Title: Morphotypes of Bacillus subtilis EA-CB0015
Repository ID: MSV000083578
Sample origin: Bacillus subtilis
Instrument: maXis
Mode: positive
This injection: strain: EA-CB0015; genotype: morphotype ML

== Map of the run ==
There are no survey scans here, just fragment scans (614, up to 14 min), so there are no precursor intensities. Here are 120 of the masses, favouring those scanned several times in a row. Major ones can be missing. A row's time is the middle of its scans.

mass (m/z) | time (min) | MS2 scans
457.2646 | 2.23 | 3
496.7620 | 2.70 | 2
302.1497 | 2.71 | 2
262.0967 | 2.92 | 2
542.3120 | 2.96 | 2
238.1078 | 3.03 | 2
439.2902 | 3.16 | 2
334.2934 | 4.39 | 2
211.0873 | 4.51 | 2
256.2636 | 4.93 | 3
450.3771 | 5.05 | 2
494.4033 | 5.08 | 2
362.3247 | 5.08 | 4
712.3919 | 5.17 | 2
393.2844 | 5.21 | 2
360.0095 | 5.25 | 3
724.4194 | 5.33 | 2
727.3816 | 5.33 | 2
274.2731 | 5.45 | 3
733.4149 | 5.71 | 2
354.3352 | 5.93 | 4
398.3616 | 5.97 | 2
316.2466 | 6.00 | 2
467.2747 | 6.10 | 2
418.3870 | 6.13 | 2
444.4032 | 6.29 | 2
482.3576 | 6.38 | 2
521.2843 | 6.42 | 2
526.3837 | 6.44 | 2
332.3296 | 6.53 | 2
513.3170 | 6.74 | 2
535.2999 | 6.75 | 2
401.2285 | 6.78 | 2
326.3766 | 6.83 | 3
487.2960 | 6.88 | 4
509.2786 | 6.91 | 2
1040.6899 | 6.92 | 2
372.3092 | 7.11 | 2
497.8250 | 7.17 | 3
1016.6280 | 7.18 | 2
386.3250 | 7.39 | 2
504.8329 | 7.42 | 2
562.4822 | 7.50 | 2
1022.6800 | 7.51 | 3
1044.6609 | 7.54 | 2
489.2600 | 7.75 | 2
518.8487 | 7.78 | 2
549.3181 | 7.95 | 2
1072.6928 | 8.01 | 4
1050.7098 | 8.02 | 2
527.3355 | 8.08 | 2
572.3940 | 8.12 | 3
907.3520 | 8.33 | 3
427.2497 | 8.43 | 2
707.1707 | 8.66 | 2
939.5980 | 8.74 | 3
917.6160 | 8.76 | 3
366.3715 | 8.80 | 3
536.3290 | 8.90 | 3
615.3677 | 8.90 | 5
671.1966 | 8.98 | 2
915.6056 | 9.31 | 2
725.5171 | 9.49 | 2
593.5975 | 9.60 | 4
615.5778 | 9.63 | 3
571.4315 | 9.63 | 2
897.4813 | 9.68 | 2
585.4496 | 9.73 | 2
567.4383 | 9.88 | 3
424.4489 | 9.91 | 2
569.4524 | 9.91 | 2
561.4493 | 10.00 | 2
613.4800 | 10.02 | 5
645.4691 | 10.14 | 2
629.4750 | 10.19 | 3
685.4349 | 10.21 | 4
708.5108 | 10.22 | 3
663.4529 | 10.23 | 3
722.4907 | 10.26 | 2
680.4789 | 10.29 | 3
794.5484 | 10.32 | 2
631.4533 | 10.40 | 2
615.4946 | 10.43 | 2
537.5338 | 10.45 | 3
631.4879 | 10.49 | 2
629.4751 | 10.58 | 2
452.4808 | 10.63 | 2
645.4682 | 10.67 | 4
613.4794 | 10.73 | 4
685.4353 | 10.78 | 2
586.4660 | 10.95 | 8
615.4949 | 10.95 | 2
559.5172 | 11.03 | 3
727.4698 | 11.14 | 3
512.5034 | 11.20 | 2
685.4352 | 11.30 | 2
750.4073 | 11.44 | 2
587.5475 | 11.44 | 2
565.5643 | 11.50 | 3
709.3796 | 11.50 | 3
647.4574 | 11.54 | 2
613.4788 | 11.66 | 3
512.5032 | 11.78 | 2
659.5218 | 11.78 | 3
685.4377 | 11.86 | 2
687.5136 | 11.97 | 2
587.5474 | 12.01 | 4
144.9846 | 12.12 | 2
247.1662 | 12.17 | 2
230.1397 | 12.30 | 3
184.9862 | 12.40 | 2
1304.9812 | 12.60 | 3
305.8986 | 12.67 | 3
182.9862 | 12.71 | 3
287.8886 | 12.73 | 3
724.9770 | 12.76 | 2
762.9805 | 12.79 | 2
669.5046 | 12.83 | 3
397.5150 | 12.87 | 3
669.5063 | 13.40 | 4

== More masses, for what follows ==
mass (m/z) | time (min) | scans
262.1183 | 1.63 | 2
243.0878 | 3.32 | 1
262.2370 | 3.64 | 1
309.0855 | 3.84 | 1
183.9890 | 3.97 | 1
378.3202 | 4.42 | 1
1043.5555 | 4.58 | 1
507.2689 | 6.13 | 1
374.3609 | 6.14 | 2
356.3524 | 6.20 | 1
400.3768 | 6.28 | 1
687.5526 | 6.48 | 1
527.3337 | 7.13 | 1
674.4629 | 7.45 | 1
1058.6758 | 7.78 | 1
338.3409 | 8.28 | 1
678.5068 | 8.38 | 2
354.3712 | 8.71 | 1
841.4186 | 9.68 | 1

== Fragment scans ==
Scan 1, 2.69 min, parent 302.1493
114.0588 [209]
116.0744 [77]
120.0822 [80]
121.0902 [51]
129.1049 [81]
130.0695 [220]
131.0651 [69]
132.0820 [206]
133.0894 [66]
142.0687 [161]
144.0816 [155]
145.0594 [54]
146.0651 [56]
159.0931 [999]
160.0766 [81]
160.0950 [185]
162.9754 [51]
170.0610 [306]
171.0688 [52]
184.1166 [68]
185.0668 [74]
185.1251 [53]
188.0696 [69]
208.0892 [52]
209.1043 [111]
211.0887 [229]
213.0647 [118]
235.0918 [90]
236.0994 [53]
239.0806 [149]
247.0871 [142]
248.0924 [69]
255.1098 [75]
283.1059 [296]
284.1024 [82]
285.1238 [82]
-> Tentatively trp-pro, NC(Cc1c[nH]c2ccccc12)C(=O)N1CCCC1C(=O)O or a related isomer (C16H19N3O3, [M+H]+). Class: Carboxylic acids and derivatives.
Assigned peaks:
m/z 120.0822 C8H10N+ loss of C8H10N2O3
m/z 132.0820 C9H10N+ loss of C7H10N2O3
m/z 144.0816 C10H10N+ loss of C6H10N2O3
m/z 159.0931 C10H11N2+ loss of C6H9NO3
m/z 160.0766 C10H10NO+ loss of C6H10N2O2
m/z 170.0610 C11H8NO+ loss of C5H12N2O2
m/z 188.0696 C11H10NO2+ loss of C5H10N2O
m/z 211.0887 C13H11N2O+ loss of C3H9NO2
m/z 213.0647 C12H9N2O2+ loss of C4H11NO
m/z 239.0806 C14H11N2O2+
m/z 285.1238 C16H17N2O3+ loss of NH3

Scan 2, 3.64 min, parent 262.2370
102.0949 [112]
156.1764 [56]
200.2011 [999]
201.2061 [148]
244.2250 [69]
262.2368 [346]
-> Tentatively 2-[2-(2-hydroxyethoxy)ethyl-octylamino]ethanol, CCCCCCCCN(CCO)CCOCCO (C14H31NO3, [M+H]+).
Candidates for C14H31NO3 [M+H]+, with the chance of each:
0.59 2-[2-(2-hydroxyethoxy)ethyl-octylamino]ethanol, CCCCCCCCN(CCO)CCOCCO
0.41 not listed
Assigned peaks:
m/z 156.1764 C10H22N+ loss of C4H10O3
m/z 200.2011 C12H26NO+ loss of C2H6O2
m/z 262.2368 precursor

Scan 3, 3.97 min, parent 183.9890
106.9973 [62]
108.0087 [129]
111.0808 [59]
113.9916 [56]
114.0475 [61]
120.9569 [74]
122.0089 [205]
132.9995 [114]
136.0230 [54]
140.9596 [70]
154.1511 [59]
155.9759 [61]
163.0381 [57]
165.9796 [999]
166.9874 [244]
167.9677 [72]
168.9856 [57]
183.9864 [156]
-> Tentatively 2-hydroxysulfanyl-1,3-benzothiazole, OSc1nc2ccccc2s1 (C7H5NOS2, [M+H]+). A better scan would help confirm this.
Candidates for C7H5NOS2 [M+H]+, with the chance of each:
0.52 2-hydroxysulfanyl-1,3-benzothiazole, OSc1nc2ccccc2s1
0.48 not listed
Assigned peaks:
m/z 136.0230 C7H6NS+ loss of OS
m/z 165.9796 C7H4NS2+ loss of H2O

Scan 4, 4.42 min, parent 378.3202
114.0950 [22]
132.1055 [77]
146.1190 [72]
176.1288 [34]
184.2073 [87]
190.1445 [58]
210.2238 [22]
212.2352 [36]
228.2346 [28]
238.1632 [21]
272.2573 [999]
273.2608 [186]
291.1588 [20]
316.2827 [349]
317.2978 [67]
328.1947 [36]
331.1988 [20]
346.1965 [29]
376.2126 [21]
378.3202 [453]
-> Tentatively CCCCCCCCCCN(CCOCCO)CCOCCOCCO or a related isomer (C20H43NO5, [M+H]+). Class: Organonitrogen compounds.
Assigned peaks:
m/z 146.1190 C7H16NO2+
m/z 184.2073 C12H26N+ loss of C8H18O5
m/z 190.1445 C9H20NO3+ loss of C11H24O2
m/z 272.2573 C16H34NO2+ loss of C4H10O3
m/z 316.2827 C18H38NO3+ loss of C2H6O2
m/z 378.3202 precursor

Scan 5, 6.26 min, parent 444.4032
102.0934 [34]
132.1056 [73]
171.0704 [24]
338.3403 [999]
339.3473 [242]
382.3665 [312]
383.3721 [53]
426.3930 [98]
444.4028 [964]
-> Tentatively CCCCCCCCC=CCCCCCCCCN(CCOCCO)CCOCCO or a related isomer (C26H53NO4, [M+H]+).
Assigned peaks:
m/z 338.3403 C22H44NO+ loss of C4H10O3
m/z 382.3665 C24H48NO2+ loss of C2H6O2
m/z 426.3930 C26H52NO3+ loss of H2O
m/z 444.4028 precursor

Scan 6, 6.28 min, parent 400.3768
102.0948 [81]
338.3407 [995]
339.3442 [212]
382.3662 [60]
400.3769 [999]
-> Likely CCCCCCCCC=CCCCCCCCCN(CCO)CCOCCO or a close isomer (C24H49NO3, [M+H]+).
Assigned peaks:
m/z 338.3407 C22H44NO+ loss of C2H6O2
m/z 382.3662 C24H48NO2+ loss of H2O
m/z 400.3769 precursor

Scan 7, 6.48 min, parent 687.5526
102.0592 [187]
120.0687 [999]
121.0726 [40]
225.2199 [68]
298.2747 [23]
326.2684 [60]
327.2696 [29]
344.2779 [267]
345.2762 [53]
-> Tentatively Ser-C16:0, CCCCCCCCCCCCCCCC(=O)NC(CO)C(=O)O or a related isomer (C19H37NO4, [2M+H]+). This ion alone may not settle the call.
Assigned peaks:
m/z 225.2199 C15H29O+
m/z 326.2684 C19H36NO3+
m/z 344.2779 C19H38NO4+
m/z 345.2762 C18H37N2O4+

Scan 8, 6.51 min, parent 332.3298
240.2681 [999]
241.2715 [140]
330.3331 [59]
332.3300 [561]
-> Likely Benzyl-dimethyl-tetradecylammonium, CCCCCCCCCCCCCC[N+](C)(C)Cc1ccccc1 or a close isomer (C23H42N, [M]+). Class: Benzene and substituted derivatives.
Assigned peaks:
m/z 240.2681 C16H34N+ loss of C7H8
m/z 332.3300 precursor

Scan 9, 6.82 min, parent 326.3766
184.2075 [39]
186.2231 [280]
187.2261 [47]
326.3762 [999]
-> Didecyl-dimethylammonium, CCCCCCCCCC[N+](C)(C)CCCCCCCCCC or a close isomer (C22H48N, [M]+). Class: Organonitrogen compounds.
Assigned peaks:
m/z 184.2075 C12H26N+ loss of C10H22
m/z 186.2231 C12H28N+ loss of C10H20
m/z 326.3762 precursor

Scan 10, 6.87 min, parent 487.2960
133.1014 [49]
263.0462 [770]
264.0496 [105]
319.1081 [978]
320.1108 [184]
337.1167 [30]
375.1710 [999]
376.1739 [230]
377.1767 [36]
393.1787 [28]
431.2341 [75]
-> Tentatively CC(C)(C)c1cc2c(c(C(C)(C)C)c1)OP(=O)(O)Oc1c(cc(C(C)(C)C)cc1C(C)(C)C)C2 (C29H43O4P, [M+H]+). Class: Organic phosphoric acids and derivatives.
Candidates for C29H43O4P [M+H]+, with the chance of each:
0.58 CC(C)(C)c1cc2c(c(C(C)(C)C)c1)OP(=O)(O)Oc1c(cc(C(C)(C)C)cc1C(C)(C)C)C2
0.42 not listed
Assigned peaks:
m/z 133.1014 C10H13+
m/z 263.0462 C13H12O4P+
m/z 319.1081 C17H20O4P+ loss of C12H24
m/z 375.1710 C21H28O4P+ loss of C8H16
m/z 431.2341 C25H36O4P+ loss of C4H8

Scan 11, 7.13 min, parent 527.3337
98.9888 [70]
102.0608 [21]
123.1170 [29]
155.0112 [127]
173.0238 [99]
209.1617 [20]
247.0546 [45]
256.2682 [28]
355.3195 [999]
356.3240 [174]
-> Likely the lipid LPG 19:0 (C25H51O9P, [M+H]+).
Assigned peaks:
m/z 155.0112 C3H8O5P+
m/z 355.3195 C22H43O3+ loss of C3H9O6P

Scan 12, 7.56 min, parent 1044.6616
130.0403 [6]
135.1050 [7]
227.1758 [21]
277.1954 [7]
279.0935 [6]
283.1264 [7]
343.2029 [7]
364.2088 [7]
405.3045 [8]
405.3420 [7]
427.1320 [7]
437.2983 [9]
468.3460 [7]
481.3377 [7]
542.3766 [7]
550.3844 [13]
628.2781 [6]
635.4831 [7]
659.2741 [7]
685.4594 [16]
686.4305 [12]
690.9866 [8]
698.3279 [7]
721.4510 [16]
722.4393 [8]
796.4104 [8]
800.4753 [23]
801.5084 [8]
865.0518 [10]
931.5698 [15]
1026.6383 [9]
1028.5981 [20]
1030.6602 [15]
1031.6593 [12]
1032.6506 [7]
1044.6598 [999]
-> Likely Surfactin B, CC(C)CCCCCCCCC1CC(=O)NC(CCC(=O)O)C(=O)NC(CC(C)C)C(=O)NC(CC(C)C)C(=O)NC(C(C)C)C(=O)NC(CC(=O)O)C(=O)NC(CC(C)C)C(=O)NC(CC(C)C)C(=O)O1 or a close isomer (C52H91N7O13, [M+Na]+). A better scan would help confirm this.
Candidates for C52H91N7O13 [M+Na]+, with the chance of each:
0.36 Surfactin B, CC(C)CCCCCCCCC1CC(=O)NC(CCC(=O)O)C(=O)NC(CC(C)C)C(=O)NC(CC(C)C)C(=O)NC(C(C)C)C(=O)NC(CC(=O)O)C(=O)NC(CC(C)C)C(=O)NC(CC(C)C)C(=O)O1
0.05 Surfactin, CCCCCCCCCCCC1CC(=O)NC(CCC(=O)O)C(=O)NC(CC(C)C)C(=O)NC(CC(C)C)C(=O)NC(C(C)C)C(=O)NC(CC(=O)O)C(=O)NC(CC(C)C)C(=O)NC(CC(C)C)C(=O)O1
0.59 not listed
Assigned peaks:
m/z 130.0403 C7H4N3+
m/z 405.3420 C20H45N4O4+
m/z 1044.6598 precursor

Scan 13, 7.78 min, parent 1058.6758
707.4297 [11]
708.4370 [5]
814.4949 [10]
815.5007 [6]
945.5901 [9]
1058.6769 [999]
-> Tentatively CCCCCCCCCCCCCC1CC(=O)NC(CCC(=O)O)C(=O)NC(C(C)C)C(=O)NC(CC(C)C)C(=O)NC(C(C)C)C(=O)NC(CC(=O)O)C(=O)NC(CC(C)C)C(=O)NC(CC(C)C)C(=O)O1 or a related isomer (C53H93N7O13, [M+Na]+). Class: Peptidomimetics.

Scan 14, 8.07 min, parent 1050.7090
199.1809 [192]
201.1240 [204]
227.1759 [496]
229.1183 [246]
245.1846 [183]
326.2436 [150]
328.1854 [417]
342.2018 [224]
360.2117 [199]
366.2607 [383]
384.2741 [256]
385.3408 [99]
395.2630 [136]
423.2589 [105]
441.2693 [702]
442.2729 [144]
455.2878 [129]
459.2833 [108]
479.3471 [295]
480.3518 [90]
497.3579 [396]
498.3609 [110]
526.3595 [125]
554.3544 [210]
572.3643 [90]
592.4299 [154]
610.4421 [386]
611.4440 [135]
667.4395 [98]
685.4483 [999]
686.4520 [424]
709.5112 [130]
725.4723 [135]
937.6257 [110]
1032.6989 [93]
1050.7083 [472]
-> Surfactin D, CC(C)CCCCCCCCCCC1CC(=O)NC(CCC(=O)O)C(=O)NC(CC(C)C)C(=O)NC(CC(C)C)C(=O)NC(C(C)C)C(=O)NC(CC(=O)O)C(=O)NC(CC(C)C)C(=O)NC(CC(C)C)C(=O)O1 or a close isomer (C54H95N7O13, [M+H]+). Class: Peptidomimetics.
Candidates for C54H95N7O13 [M+H]+, with the chance of each:
0.05 Surfactin D, CC(C)CCCCCCCCCCC1CC(=O)NC(CCC(=O)O)C(=O)NC(CC(C)C)C(=O)NC(CC(C)C)C(=O)NC(C(C)C)C(=O)NC(CC(=O)O)C(=O)NC(CC(C)C)C(=O)NC(CC(C)C)C(=O)O1
0.04 CCCCCCCCCCCCCC1CC(=O)NC(CCC(=O)O)C(=O)NC(CC(C)C)C(=O)NC(CC(C)C)C(=O)NC(C(C)C)C(=O)NC(CC(=O)O)C(=O)NC(CC(C)C)C(=O)NC(CC(C)C)C(=O)O1 (in silico)
0.04 CCCC1NC(=O)C(CCC(=O)O)NC(=O)CC(CCCCCCCCCCCC(C)C)OC(=O)C(C(C)C)NC(=O)C(CC(C)C)NC(=O)C(CC(=O)O)NC(=O)C(CC(C)C)NC(=O)C(CC(C)C)NC1=O
0.87 not listed
Assigned peaks:
m/z 199.1809 C11H23N2O+
m/z 201.1240 C9H17N2O3+
m/z 227.1759 C12H23N2O2+
m/z 385.3408 C22H45N2O3+
m/z 1032.6989 C54H94N7O12+ loss of H2O
m/z 1050.7083 precursor

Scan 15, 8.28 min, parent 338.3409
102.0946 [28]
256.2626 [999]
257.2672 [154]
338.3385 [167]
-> Likely N-cyclohexylhexadecanamide, CCCCCCCCCCCCCCCC(=O)NC1CCCCC1 or a close isomer (C22H43NO, [M+H]+).
Assigned peaks:
m/z 256.2626 C16H34NO+ loss of C6H10

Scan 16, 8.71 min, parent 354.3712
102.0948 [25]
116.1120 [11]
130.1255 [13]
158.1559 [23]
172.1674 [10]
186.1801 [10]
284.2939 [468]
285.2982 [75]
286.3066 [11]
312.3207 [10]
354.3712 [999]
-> Tentatively amylamine-C18:0, CCCCCCCCCCCCCCCCCC(=O)NCCCCC or a related isomer (C23H47NO, [M+H]+). A better scan would help confirm this.
Candidates for C23H47NO [M+H]+, with the chance of each:
0.20 amylamine-C18:0, CCCCCCCCCCCCCCCCCC(=O)NCCCCC
0.05 N-(3-methylbutyl)octadecanamide, CCCCCCCCCCCCCCCCCC(=O)NCCC(C)C
0.03 N-octadecylpentanamide, CCCCCCCCCCCCCCCCCCNC(=O)CCCC
0.72 not listed
Assigned peaks:
m/z 284.2939 C18H38NO+ loss of C5H10
m/z 354.3712 precursor

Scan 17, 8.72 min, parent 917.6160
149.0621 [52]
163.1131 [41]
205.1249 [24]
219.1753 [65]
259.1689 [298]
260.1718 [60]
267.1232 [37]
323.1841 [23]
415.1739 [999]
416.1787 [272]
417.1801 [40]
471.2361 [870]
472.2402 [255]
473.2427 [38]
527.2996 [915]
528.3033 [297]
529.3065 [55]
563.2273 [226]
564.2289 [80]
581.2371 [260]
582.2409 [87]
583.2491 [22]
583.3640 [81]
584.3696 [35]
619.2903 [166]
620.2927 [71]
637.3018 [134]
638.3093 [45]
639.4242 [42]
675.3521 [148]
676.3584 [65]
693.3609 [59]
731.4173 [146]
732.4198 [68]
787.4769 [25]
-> [M+H]+ of C56H84O10, probably CC(C)(C)c1cc(CCC(=O)OCC(CO)(COC(=O)CCc2cc(C(C)(C)C)c(O)c(C(C)(C)C)c2)COC(=O)CCc2cc(C(C)(C)C)c(O)c(C(C)(C)C)c2)cc(C(C)(C)C)c1O.
Candidates for C56H84O10 [M+H]+, with the chance of each:
0.72 CC(C)(C)c1cc(CCC(=O)OCC(CO)(COC(=O)CCc2cc(C(C)(C)C)c(O)c(C(C)(C)C)c2)COC(=O)CCc2cc(C(C)(C)C)c(O)c(C(C)(C)C)c2)cc(C(C)(C)C)c1O
0.28 not listed
Assigned peaks:
m/z 163.1131 C11H15O+
m/z 219.1753 C15H23O+ (piece *Cc1cc(C(C)(C)C)c(O)c(C(C)(C)C)c1)
m/z 259.1689 C17H23O2+
m/z 527.2996 C31H43O7+
m/z 563.2273 C32H35O9+
m/z 581.2371 C32H37O10+
m/z 583.3640 C35H51O7+
m/z 619.2903 C36H43O9+
m/z 637.3018 C36H45O10+
m/z 639.4242 C39H59O7+
m/z 675.3521 C40H51O9+
m/z 693.3609 C40H53O10+
m/z 731.4173 C44H59O9+ loss of C12H26O

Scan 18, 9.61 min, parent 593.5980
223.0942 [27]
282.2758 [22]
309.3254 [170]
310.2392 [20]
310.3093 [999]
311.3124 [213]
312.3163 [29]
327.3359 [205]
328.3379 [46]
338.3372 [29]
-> Likely CCCCCCCCCCCCCCCCCC(=O)NCCNC(=O)CCCCCCCCCCCCCCCCC or a close isomer (C38H76N2O2, [M+H]+).
Assigned peaks:
m/z 309.3254 C20H41N2+
m/z 310.3093 C20H40NO+
m/z 327.3359 C20H43N2O+

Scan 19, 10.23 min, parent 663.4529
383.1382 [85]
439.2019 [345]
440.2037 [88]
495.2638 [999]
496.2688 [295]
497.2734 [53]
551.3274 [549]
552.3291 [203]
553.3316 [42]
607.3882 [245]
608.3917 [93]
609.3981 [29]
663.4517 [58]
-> Tris(2,4-di-tert-butylphenyl)phosphate, C42H63O4P, [M+H]+, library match (level 2). SMILES CC(C)(C)c1ccc(OP(=O)(Oc2ccc(C(C)(C)C)cc2C(C)(C)C)Oc2ccc(C(C)(C)C)cc2C(C)(C)C)c(C(C)(C)C)c1.
Assigned peaks:
m/z 383.1382 C22H24O4P+
m/z 439.2019 C26H32O4P+
m/z 495.2638 C30H40O4P+ loss of C12H24
m/z 551.3274 C34H48O4P+ loss of C8H16
m/z 607.3882 C38H56O4P+ loss of C4H8
m/z 663.4517 precursor

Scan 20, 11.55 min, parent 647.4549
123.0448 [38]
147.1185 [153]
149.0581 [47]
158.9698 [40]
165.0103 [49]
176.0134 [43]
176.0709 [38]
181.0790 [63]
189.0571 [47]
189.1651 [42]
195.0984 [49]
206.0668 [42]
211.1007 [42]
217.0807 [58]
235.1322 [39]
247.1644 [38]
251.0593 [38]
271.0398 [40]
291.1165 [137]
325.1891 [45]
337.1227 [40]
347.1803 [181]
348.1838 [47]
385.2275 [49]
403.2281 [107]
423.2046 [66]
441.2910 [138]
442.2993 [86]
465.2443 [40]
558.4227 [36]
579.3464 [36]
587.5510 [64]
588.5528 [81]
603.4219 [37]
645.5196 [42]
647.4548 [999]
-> Tentatively Irgafos 168, CC(C)(C)c1ccc(OP(Oc2ccc(C(C)(C)C)cc2C(C)(C)C)Oc2ccc(C(C)(C)C)cc2C(C)(C)C)c(C(C)(C)C)c1 or a related isomer (C42H63O3P, [M+H]+).

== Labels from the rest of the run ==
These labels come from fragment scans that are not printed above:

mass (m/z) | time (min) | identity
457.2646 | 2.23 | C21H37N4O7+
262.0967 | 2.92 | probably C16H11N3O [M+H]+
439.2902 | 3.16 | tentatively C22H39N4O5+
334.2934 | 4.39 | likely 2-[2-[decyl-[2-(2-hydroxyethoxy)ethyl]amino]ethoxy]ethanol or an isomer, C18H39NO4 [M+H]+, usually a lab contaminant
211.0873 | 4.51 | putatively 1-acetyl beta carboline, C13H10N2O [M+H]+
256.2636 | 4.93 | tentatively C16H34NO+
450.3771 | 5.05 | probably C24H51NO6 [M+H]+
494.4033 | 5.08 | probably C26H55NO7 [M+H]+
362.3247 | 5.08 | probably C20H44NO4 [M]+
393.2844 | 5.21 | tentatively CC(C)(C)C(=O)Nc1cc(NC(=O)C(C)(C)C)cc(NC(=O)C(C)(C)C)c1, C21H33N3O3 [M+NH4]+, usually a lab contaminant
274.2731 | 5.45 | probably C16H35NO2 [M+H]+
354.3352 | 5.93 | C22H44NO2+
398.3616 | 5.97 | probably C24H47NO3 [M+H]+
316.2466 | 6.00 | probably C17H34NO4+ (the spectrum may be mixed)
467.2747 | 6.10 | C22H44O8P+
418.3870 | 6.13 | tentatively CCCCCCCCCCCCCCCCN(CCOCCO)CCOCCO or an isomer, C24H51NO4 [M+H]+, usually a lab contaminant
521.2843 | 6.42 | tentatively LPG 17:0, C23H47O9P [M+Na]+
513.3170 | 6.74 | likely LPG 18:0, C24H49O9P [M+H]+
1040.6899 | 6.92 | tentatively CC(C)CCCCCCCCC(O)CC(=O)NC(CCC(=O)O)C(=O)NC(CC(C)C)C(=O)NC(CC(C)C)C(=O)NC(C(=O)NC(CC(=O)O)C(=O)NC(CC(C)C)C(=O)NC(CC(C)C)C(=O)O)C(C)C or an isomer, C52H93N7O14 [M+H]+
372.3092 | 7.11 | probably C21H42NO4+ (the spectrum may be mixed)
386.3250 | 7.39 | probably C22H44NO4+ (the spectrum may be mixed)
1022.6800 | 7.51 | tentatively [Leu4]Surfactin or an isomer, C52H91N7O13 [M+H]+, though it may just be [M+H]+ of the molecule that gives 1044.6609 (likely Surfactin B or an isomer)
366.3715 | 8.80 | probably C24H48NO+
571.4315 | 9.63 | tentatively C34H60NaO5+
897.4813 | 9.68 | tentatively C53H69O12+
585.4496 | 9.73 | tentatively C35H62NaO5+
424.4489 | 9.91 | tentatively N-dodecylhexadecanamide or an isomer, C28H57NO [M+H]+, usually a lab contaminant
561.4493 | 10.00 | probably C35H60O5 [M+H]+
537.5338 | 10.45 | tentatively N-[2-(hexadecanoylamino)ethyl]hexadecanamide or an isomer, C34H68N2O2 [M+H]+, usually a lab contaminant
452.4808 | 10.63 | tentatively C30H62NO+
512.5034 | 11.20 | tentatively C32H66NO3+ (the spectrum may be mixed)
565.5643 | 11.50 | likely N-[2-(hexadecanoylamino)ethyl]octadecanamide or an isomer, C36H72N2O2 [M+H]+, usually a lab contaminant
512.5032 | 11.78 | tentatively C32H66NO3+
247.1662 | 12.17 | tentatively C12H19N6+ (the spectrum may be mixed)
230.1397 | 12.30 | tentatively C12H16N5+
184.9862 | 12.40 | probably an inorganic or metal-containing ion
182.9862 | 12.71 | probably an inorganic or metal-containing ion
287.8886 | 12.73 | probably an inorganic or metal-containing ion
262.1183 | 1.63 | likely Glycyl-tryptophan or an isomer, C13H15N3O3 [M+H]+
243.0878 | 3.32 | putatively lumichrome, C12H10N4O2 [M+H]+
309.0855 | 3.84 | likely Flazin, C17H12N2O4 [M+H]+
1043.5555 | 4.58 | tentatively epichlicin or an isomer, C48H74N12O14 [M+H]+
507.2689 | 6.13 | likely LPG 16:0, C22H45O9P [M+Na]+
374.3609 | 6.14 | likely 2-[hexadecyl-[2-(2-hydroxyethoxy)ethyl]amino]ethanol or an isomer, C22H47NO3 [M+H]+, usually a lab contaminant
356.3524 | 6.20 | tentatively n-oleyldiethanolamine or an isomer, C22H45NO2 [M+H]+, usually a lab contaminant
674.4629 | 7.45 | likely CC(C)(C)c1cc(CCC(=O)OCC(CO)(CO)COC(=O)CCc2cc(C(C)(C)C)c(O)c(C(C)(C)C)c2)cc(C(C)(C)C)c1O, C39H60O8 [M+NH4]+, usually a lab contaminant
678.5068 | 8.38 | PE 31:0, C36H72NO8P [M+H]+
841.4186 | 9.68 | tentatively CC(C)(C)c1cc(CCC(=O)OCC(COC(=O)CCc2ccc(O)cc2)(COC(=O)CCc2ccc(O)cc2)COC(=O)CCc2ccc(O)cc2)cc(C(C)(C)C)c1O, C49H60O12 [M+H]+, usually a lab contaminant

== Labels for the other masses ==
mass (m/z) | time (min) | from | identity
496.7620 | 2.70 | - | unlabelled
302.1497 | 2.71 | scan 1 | tentatively trp-pro or an isomer, C16H19N3O3 [M+H]+
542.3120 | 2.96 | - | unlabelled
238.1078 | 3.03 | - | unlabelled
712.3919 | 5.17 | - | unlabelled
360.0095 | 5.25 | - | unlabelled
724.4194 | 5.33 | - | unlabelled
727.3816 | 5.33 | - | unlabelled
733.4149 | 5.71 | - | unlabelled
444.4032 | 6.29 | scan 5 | tentatively CCCCCCCCC=CCCCCCCCCN(CCOCCO)CCOCCO or an isomer, C26H53NO4 [M+H]+, usually a lab contaminant
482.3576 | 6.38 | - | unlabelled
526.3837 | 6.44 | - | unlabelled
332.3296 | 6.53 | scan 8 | likely Benzyl-dimethyl-tetradecylammonium or an isomer, C23H42N [M]+, usually a lab contaminant
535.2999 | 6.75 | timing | probably [M+Na]+ of the molecule that gives 513.3170 (likely LPG 18:0)
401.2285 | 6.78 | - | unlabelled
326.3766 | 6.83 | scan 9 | Didecyl-dimethylammonium or an isomer, C22H48N [M]+, usually a lab contaminant
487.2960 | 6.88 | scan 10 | tentatively CC(C)(C)c1cc2c(c(C(C)(C)C)c1)OP(=O)(O)Oc1c(cc(C(C)(C)C)cc1C(C)(C)C)C2, C29H43O4P [M+H]+, usually a lab contaminant
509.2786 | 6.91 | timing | probably [M+Na]+ of the molecule that gives 487.2960 (C29H43O4P), usually a lab contaminant
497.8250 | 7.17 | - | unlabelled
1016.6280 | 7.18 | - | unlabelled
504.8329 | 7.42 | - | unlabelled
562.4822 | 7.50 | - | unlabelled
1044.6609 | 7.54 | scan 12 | likely Surfactin B or an isomer, C52H91N7O13 [M+Na]+
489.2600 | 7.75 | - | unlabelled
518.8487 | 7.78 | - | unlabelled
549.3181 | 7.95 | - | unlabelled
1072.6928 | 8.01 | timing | probably [M+Na]+ of the molecule that gives 1050.7098 (Surfactin D or an isomer)
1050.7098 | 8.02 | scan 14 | Surfactin D or an isomer, C54H95N7O13 [M+H]+
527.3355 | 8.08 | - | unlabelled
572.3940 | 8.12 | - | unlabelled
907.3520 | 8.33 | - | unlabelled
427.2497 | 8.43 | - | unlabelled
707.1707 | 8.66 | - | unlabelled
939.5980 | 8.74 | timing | probably [M+Na]+ of the molecule that gives 917.6160 (C56H84O10), usually a lab contaminant
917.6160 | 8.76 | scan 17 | likely CC(C)(C)c1cc(CCC(=O)OCC(CO)(COC(=O)CCc2cc(C(C)(C)C)c(O)c(C(C)(C)C)c2)COC(=O)CCc2cc(C(C)(C)C)c(O)c(C(C)(C)C)c2)cc(C(C)(C)C)c1O, C56H84O10 [M+H]+, usually a lab contaminant
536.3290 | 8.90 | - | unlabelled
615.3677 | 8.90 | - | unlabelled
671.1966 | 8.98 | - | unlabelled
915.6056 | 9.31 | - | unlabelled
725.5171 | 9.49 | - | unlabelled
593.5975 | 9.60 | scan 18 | likely CCCCCCCCCCCCCCCCCC(=O)NCCNC(=O)CCCCCCCCCCCCCCCCC or an isomer, C38H76N2O2 [M+H]+, usually a lab contaminant
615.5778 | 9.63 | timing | probably [M+Na]+ of the molecule that gives 593.5975 (C38H76N2O2), usually a lab contaminant
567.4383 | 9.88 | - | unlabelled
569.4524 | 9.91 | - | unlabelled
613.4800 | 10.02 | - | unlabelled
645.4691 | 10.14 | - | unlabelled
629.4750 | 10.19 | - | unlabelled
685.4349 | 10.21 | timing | probably [M+Na]+ of the molecule that gives 663.4529 (putatively Tris(2,4-di-tert-butylphenyl)phosphate), usually a lab contaminant
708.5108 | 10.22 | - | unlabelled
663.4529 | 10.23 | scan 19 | putatively Tris(2,4-di-tert-butylphenyl)phosphate, C42H63O4P [M+H]+, usually a lab contaminant
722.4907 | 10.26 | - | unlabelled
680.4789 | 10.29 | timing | probably [M+NH4]+ of the molecule that gives 663.4529 (putatively Tris(2,4-di-tert-butylphenyl)phosphate), usually a lab contaminant
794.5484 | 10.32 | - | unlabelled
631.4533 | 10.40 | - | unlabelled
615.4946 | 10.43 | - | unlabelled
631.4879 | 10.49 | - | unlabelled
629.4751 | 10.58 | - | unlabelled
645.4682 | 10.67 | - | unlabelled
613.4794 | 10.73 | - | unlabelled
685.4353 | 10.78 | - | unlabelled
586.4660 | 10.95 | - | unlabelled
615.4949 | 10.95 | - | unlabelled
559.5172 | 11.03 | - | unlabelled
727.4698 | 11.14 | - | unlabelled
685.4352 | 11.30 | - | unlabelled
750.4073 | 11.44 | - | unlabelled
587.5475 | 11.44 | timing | probably [M+Na]+ of the molecule that gives 565.5643 (likely N-[2-(hexadecanoylamino)ethyl]octadecanamide or an isomer), usually a lab contaminant
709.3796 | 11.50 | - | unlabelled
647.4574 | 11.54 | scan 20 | tentatively Irgafos 168 or an isomer, C42H63O3P [M+H]+, usually a lab contaminant
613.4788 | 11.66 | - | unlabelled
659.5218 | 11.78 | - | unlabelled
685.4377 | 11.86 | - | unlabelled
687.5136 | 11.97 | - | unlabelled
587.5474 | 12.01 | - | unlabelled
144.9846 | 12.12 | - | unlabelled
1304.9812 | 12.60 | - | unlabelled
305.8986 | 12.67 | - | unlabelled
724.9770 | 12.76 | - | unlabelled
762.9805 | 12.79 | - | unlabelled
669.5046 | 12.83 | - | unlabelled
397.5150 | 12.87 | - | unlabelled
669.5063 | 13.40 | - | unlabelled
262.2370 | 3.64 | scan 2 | tentatively 2-[2-(2-hydroxyethoxy)ethyl-octylamino]ethanol, C14H31NO3 [M+H]+, usually a lab contaminant
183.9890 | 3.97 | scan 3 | tentatively 2-hydroxysulfanyl-1,3-benzothiazole, C7H5NOS2 [M+H]+, usually a lab contaminant
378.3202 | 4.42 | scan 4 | tentatively CCCCCCCCCCN(CCOCCO)CCOCCOCCO or an isomer, C20H43NO5 [M+H]+, usually a lab contaminant
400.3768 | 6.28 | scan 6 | likely CCCCCCCCC=CCCCCCCCCN(CCO)CCOCCO or an isomer, C24H49NO3 [M+H]+, usually a lab contaminant
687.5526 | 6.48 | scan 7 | tentatively Ser-C16:0 or an isomer, C19H37NO4 [2M+H]+
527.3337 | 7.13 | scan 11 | likely LPG 19:0, C25H51O9P [M+H]+
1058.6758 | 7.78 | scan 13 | tentatively CCCCCCCCCCCCCC1CC(=O)NC(CCC(=O)O)C(=O)NC(C(C)C)C(=O)NC(CC(C)C)C(=O)NC(C(C)C)C(=O)NC(CC(=O)O)C(=O)NC(CC(C)C)C(=O)NC(CC(C)C)C(=O)O1 or an isomer, C53H93N7O13 [M+Na]+
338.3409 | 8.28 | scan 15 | likely N-cyclohexylhexadecanamide or an isomer, C22H43NO [M+H]+, usually a lab contaminant
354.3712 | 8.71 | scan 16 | tentatively amylamine-C18:0 or an isomer, C23H47NO [M+H]+

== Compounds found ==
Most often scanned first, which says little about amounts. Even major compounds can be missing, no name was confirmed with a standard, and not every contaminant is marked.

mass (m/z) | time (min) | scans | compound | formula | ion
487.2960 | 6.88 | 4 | tentatively CC(C)(C)c1cc2c(c(C(C)(C)C)c1)OP(=O)(O)Oc1c(cc(C(C)(C)C)cc1C(C)(C)C)C2, usually a lab contaminant | C29H43O4P | [M+H]+
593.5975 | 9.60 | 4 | likely CCCCCCCCCCCCCCCCCC(=O)NCCNC(=O)CCCCCCCCCCCCCCCCC or an isomer, usually a lab contaminant | C38H76N2O2 | [M+H]+
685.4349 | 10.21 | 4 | putatively Tris(2,4-di-tert-butylphenyl)phosphate, usually a lab contaminant | C42H63O4P | probably [M+Na]+
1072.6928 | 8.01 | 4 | Surfactin D or an isomer | C54H95N7O13 | probably [M+Na]+
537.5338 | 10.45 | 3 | tentatively N-[2-(hexadecanoylamino)ethyl]hexadecanamide or an isomer, usually a lab contaminant | C34H68N2O2 | [M+H]+
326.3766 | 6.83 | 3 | Didecyl-dimethylammonium or an isomer, usually a lab contaminant | C22H48N | [M]+
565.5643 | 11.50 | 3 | likely N-[2-(hexadecanoylamino)ethyl]octadecanamide or an isomer, usually a lab contaminant | C36H72N2O2 | [M+H]+
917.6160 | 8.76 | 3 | likely CC(C)(C)c1cc(CCC(=O)OCC(CO)(COC(=O)CCc2cc(C(C)(C)C)c(O)c(C(C)(C)C)c2)COC(=O)CCc2cc(C(C)(C)C)c(O)c(C(C)(C)C)c2)cc(C(C)(C)C)c1O, usually a lab contaminant | C56H84O10 | [M+H]+
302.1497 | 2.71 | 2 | tentatively trp-pro or an isomer | C16H19N3O3 | [M+H]+
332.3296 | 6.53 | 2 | likely Benzyl-dimethyl-tetradecylammonium or an isomer, usually a lab contaminant | C23H42N | [M]+
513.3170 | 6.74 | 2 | likely LPG 18:0 | C24H49O9P | [M+H]+
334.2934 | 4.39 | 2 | likely 2-[2-[decyl-[2-(2-hydroxyethoxy)ethyl]amino]ethoxy]ethanol or an isomer, usually a lab contaminant | C18H39NO4 | [M+H]+
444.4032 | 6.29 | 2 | tentatively CCCCCCCCC=CCCCCCCCCN(CCOCCO)CCOCCO or an isomer, usually a lab contaminant | C26H53NO4 | [M+H]+
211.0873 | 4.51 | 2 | putatively 1-acetyl beta carboline | C13H10N2O | [M+H]+
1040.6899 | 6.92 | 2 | tentatively CC(C)CCCCCCCCC(O)CC(=O)NC(CCC(=O)O)C(=O)NC(CC(C)C)C(=O)NC(CC(C)C)C(=O)NC(C(=O)NC(CC(=O)O)C(=O)NC(CC(C)C)C(=O)NC(CC(C)C)C(=O)O)C(C)C or an isomer | C52H93N7O14 | [M+H]+
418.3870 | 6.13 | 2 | tentatively CCCCCCCCCCCCCCCCN(CCOCCO)CCOCCO or an isomer, usually a lab contaminant | C24H51NO4 | [M+H]+
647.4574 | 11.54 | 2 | tentatively Irgafos 168 or an isomer, usually a lab contaminant | C42H63O3P | [M+H]+
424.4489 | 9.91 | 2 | tentatively N-dodecylhexadecanamide or an isomer, usually a lab contaminant | C28H57NO | [M+H]+
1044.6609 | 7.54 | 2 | likely Surfactin B or an isomer | C52H91N7O13 | [M+Na]+
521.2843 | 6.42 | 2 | tentatively LPG 17:0 | C23H47O9P | [M+Na]+
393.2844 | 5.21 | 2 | tentatively CC(C)(C)C(=O)Nc1cc(NC(=O)C(C)(C)C)cc(NC(=O)C(C)(C)C)c1, usually a lab contaminant | C21H33N3O3 | [M+NH4]+
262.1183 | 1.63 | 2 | likely Glycyl-tryptophan or an isomer | C13H15N3O3 | [M+H]+
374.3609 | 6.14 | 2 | likely 2-[hexadecyl-[2-(2-hydroxyethoxy)ethyl]amino]ethanol or an isomer, usually a lab contaminant | C22H47NO3 | [M+H]+
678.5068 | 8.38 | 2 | PE 31:0 | C36H72NO8P | [M+H]+
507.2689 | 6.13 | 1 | likely LPG 16:0 | C22H45O9P | [M+Na]+
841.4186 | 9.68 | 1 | tentatively CC(C)(C)c1cc(CCC(=O)OCC(COC(=O)CCc2ccc(O)cc2)(COC(=O)CCc2ccc(O)cc2)COC(=O)CCc2ccc(O)cc2)cc(C(C)(C)C)c1O, usually a lab contaminant | C49H60O12 | [M+H]+
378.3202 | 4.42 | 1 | tentatively CCCCCCCCCCN(CCOCCO)CCOCCOCCO or an isomer, usually a lab contaminant | C20H43NO5 | [M+H]+
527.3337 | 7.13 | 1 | likely LPG 19:0 | C25H51O9P | [M+H]+
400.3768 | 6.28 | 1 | likely CCCCCCCCC=CCCCCCCCCN(CCO)CCOCCO or an isomer, usually a lab contaminant | C24H49NO3 | [M+H]+
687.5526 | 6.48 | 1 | tentatively Ser-C16:0 or an isomer | C19H37NO4 | [2M+H]+
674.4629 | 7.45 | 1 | likely CC(C)(C)c1cc(CCC(=O)OCC(CO)(CO)COC(=O)CCc2cc(C(C)(C)C)c(O)c(C(C)(C)C)c2)cc(C(C)(C)C)c1O, usually a lab contaminant | C39H60O8 | [M+NH4]+
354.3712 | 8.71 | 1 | tentatively amylamine-C18:0 or an isomer | C23H47NO | [M+H]+
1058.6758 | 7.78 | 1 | tentatively CCCCCCCCCCCCCC1CC(=O)NC(CCC(=O)O)C(=O)NC(C(C)C)C(=O)NC(CC(C)C)C(=O)NC(C(C)C)C(=O)NC(CC(=O)O)C(=O)NC(CC(C)C)C(=O)NC(CC(C)C)C(=O)O1 or an isomer | C53H93N7O13 | [M+Na]+
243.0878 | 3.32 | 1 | putatively lumichrome | C12H10N4O2 | [M+H]+
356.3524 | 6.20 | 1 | tentatively n-oleyldiethanolamine or an isomer, usually a lab contaminant | C22H45NO2 | [M+H]+
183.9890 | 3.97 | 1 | tentatively 2-hydroxysulfanyl-1,3-benzothiazole, usually a lab contaminant | C7H5NOS2 | [M+H]+
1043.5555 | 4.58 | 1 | tentatively epichlicin or an isomer | C48H74N12O14 | [M+H]+
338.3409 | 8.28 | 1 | likely N-cyclohexylhexadecanamide or an isomer, usually a lab contaminant | C22H43NO | [M+H]+
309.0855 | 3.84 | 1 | likely Flazin | C17H12N2O4 | [M+H]+
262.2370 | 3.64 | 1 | tentatively 2-[2-(2-hydroxyethoxy)ethyl-octylamino]ethanol, usually a lab contaminant | C14H31NO3 | [M+H]+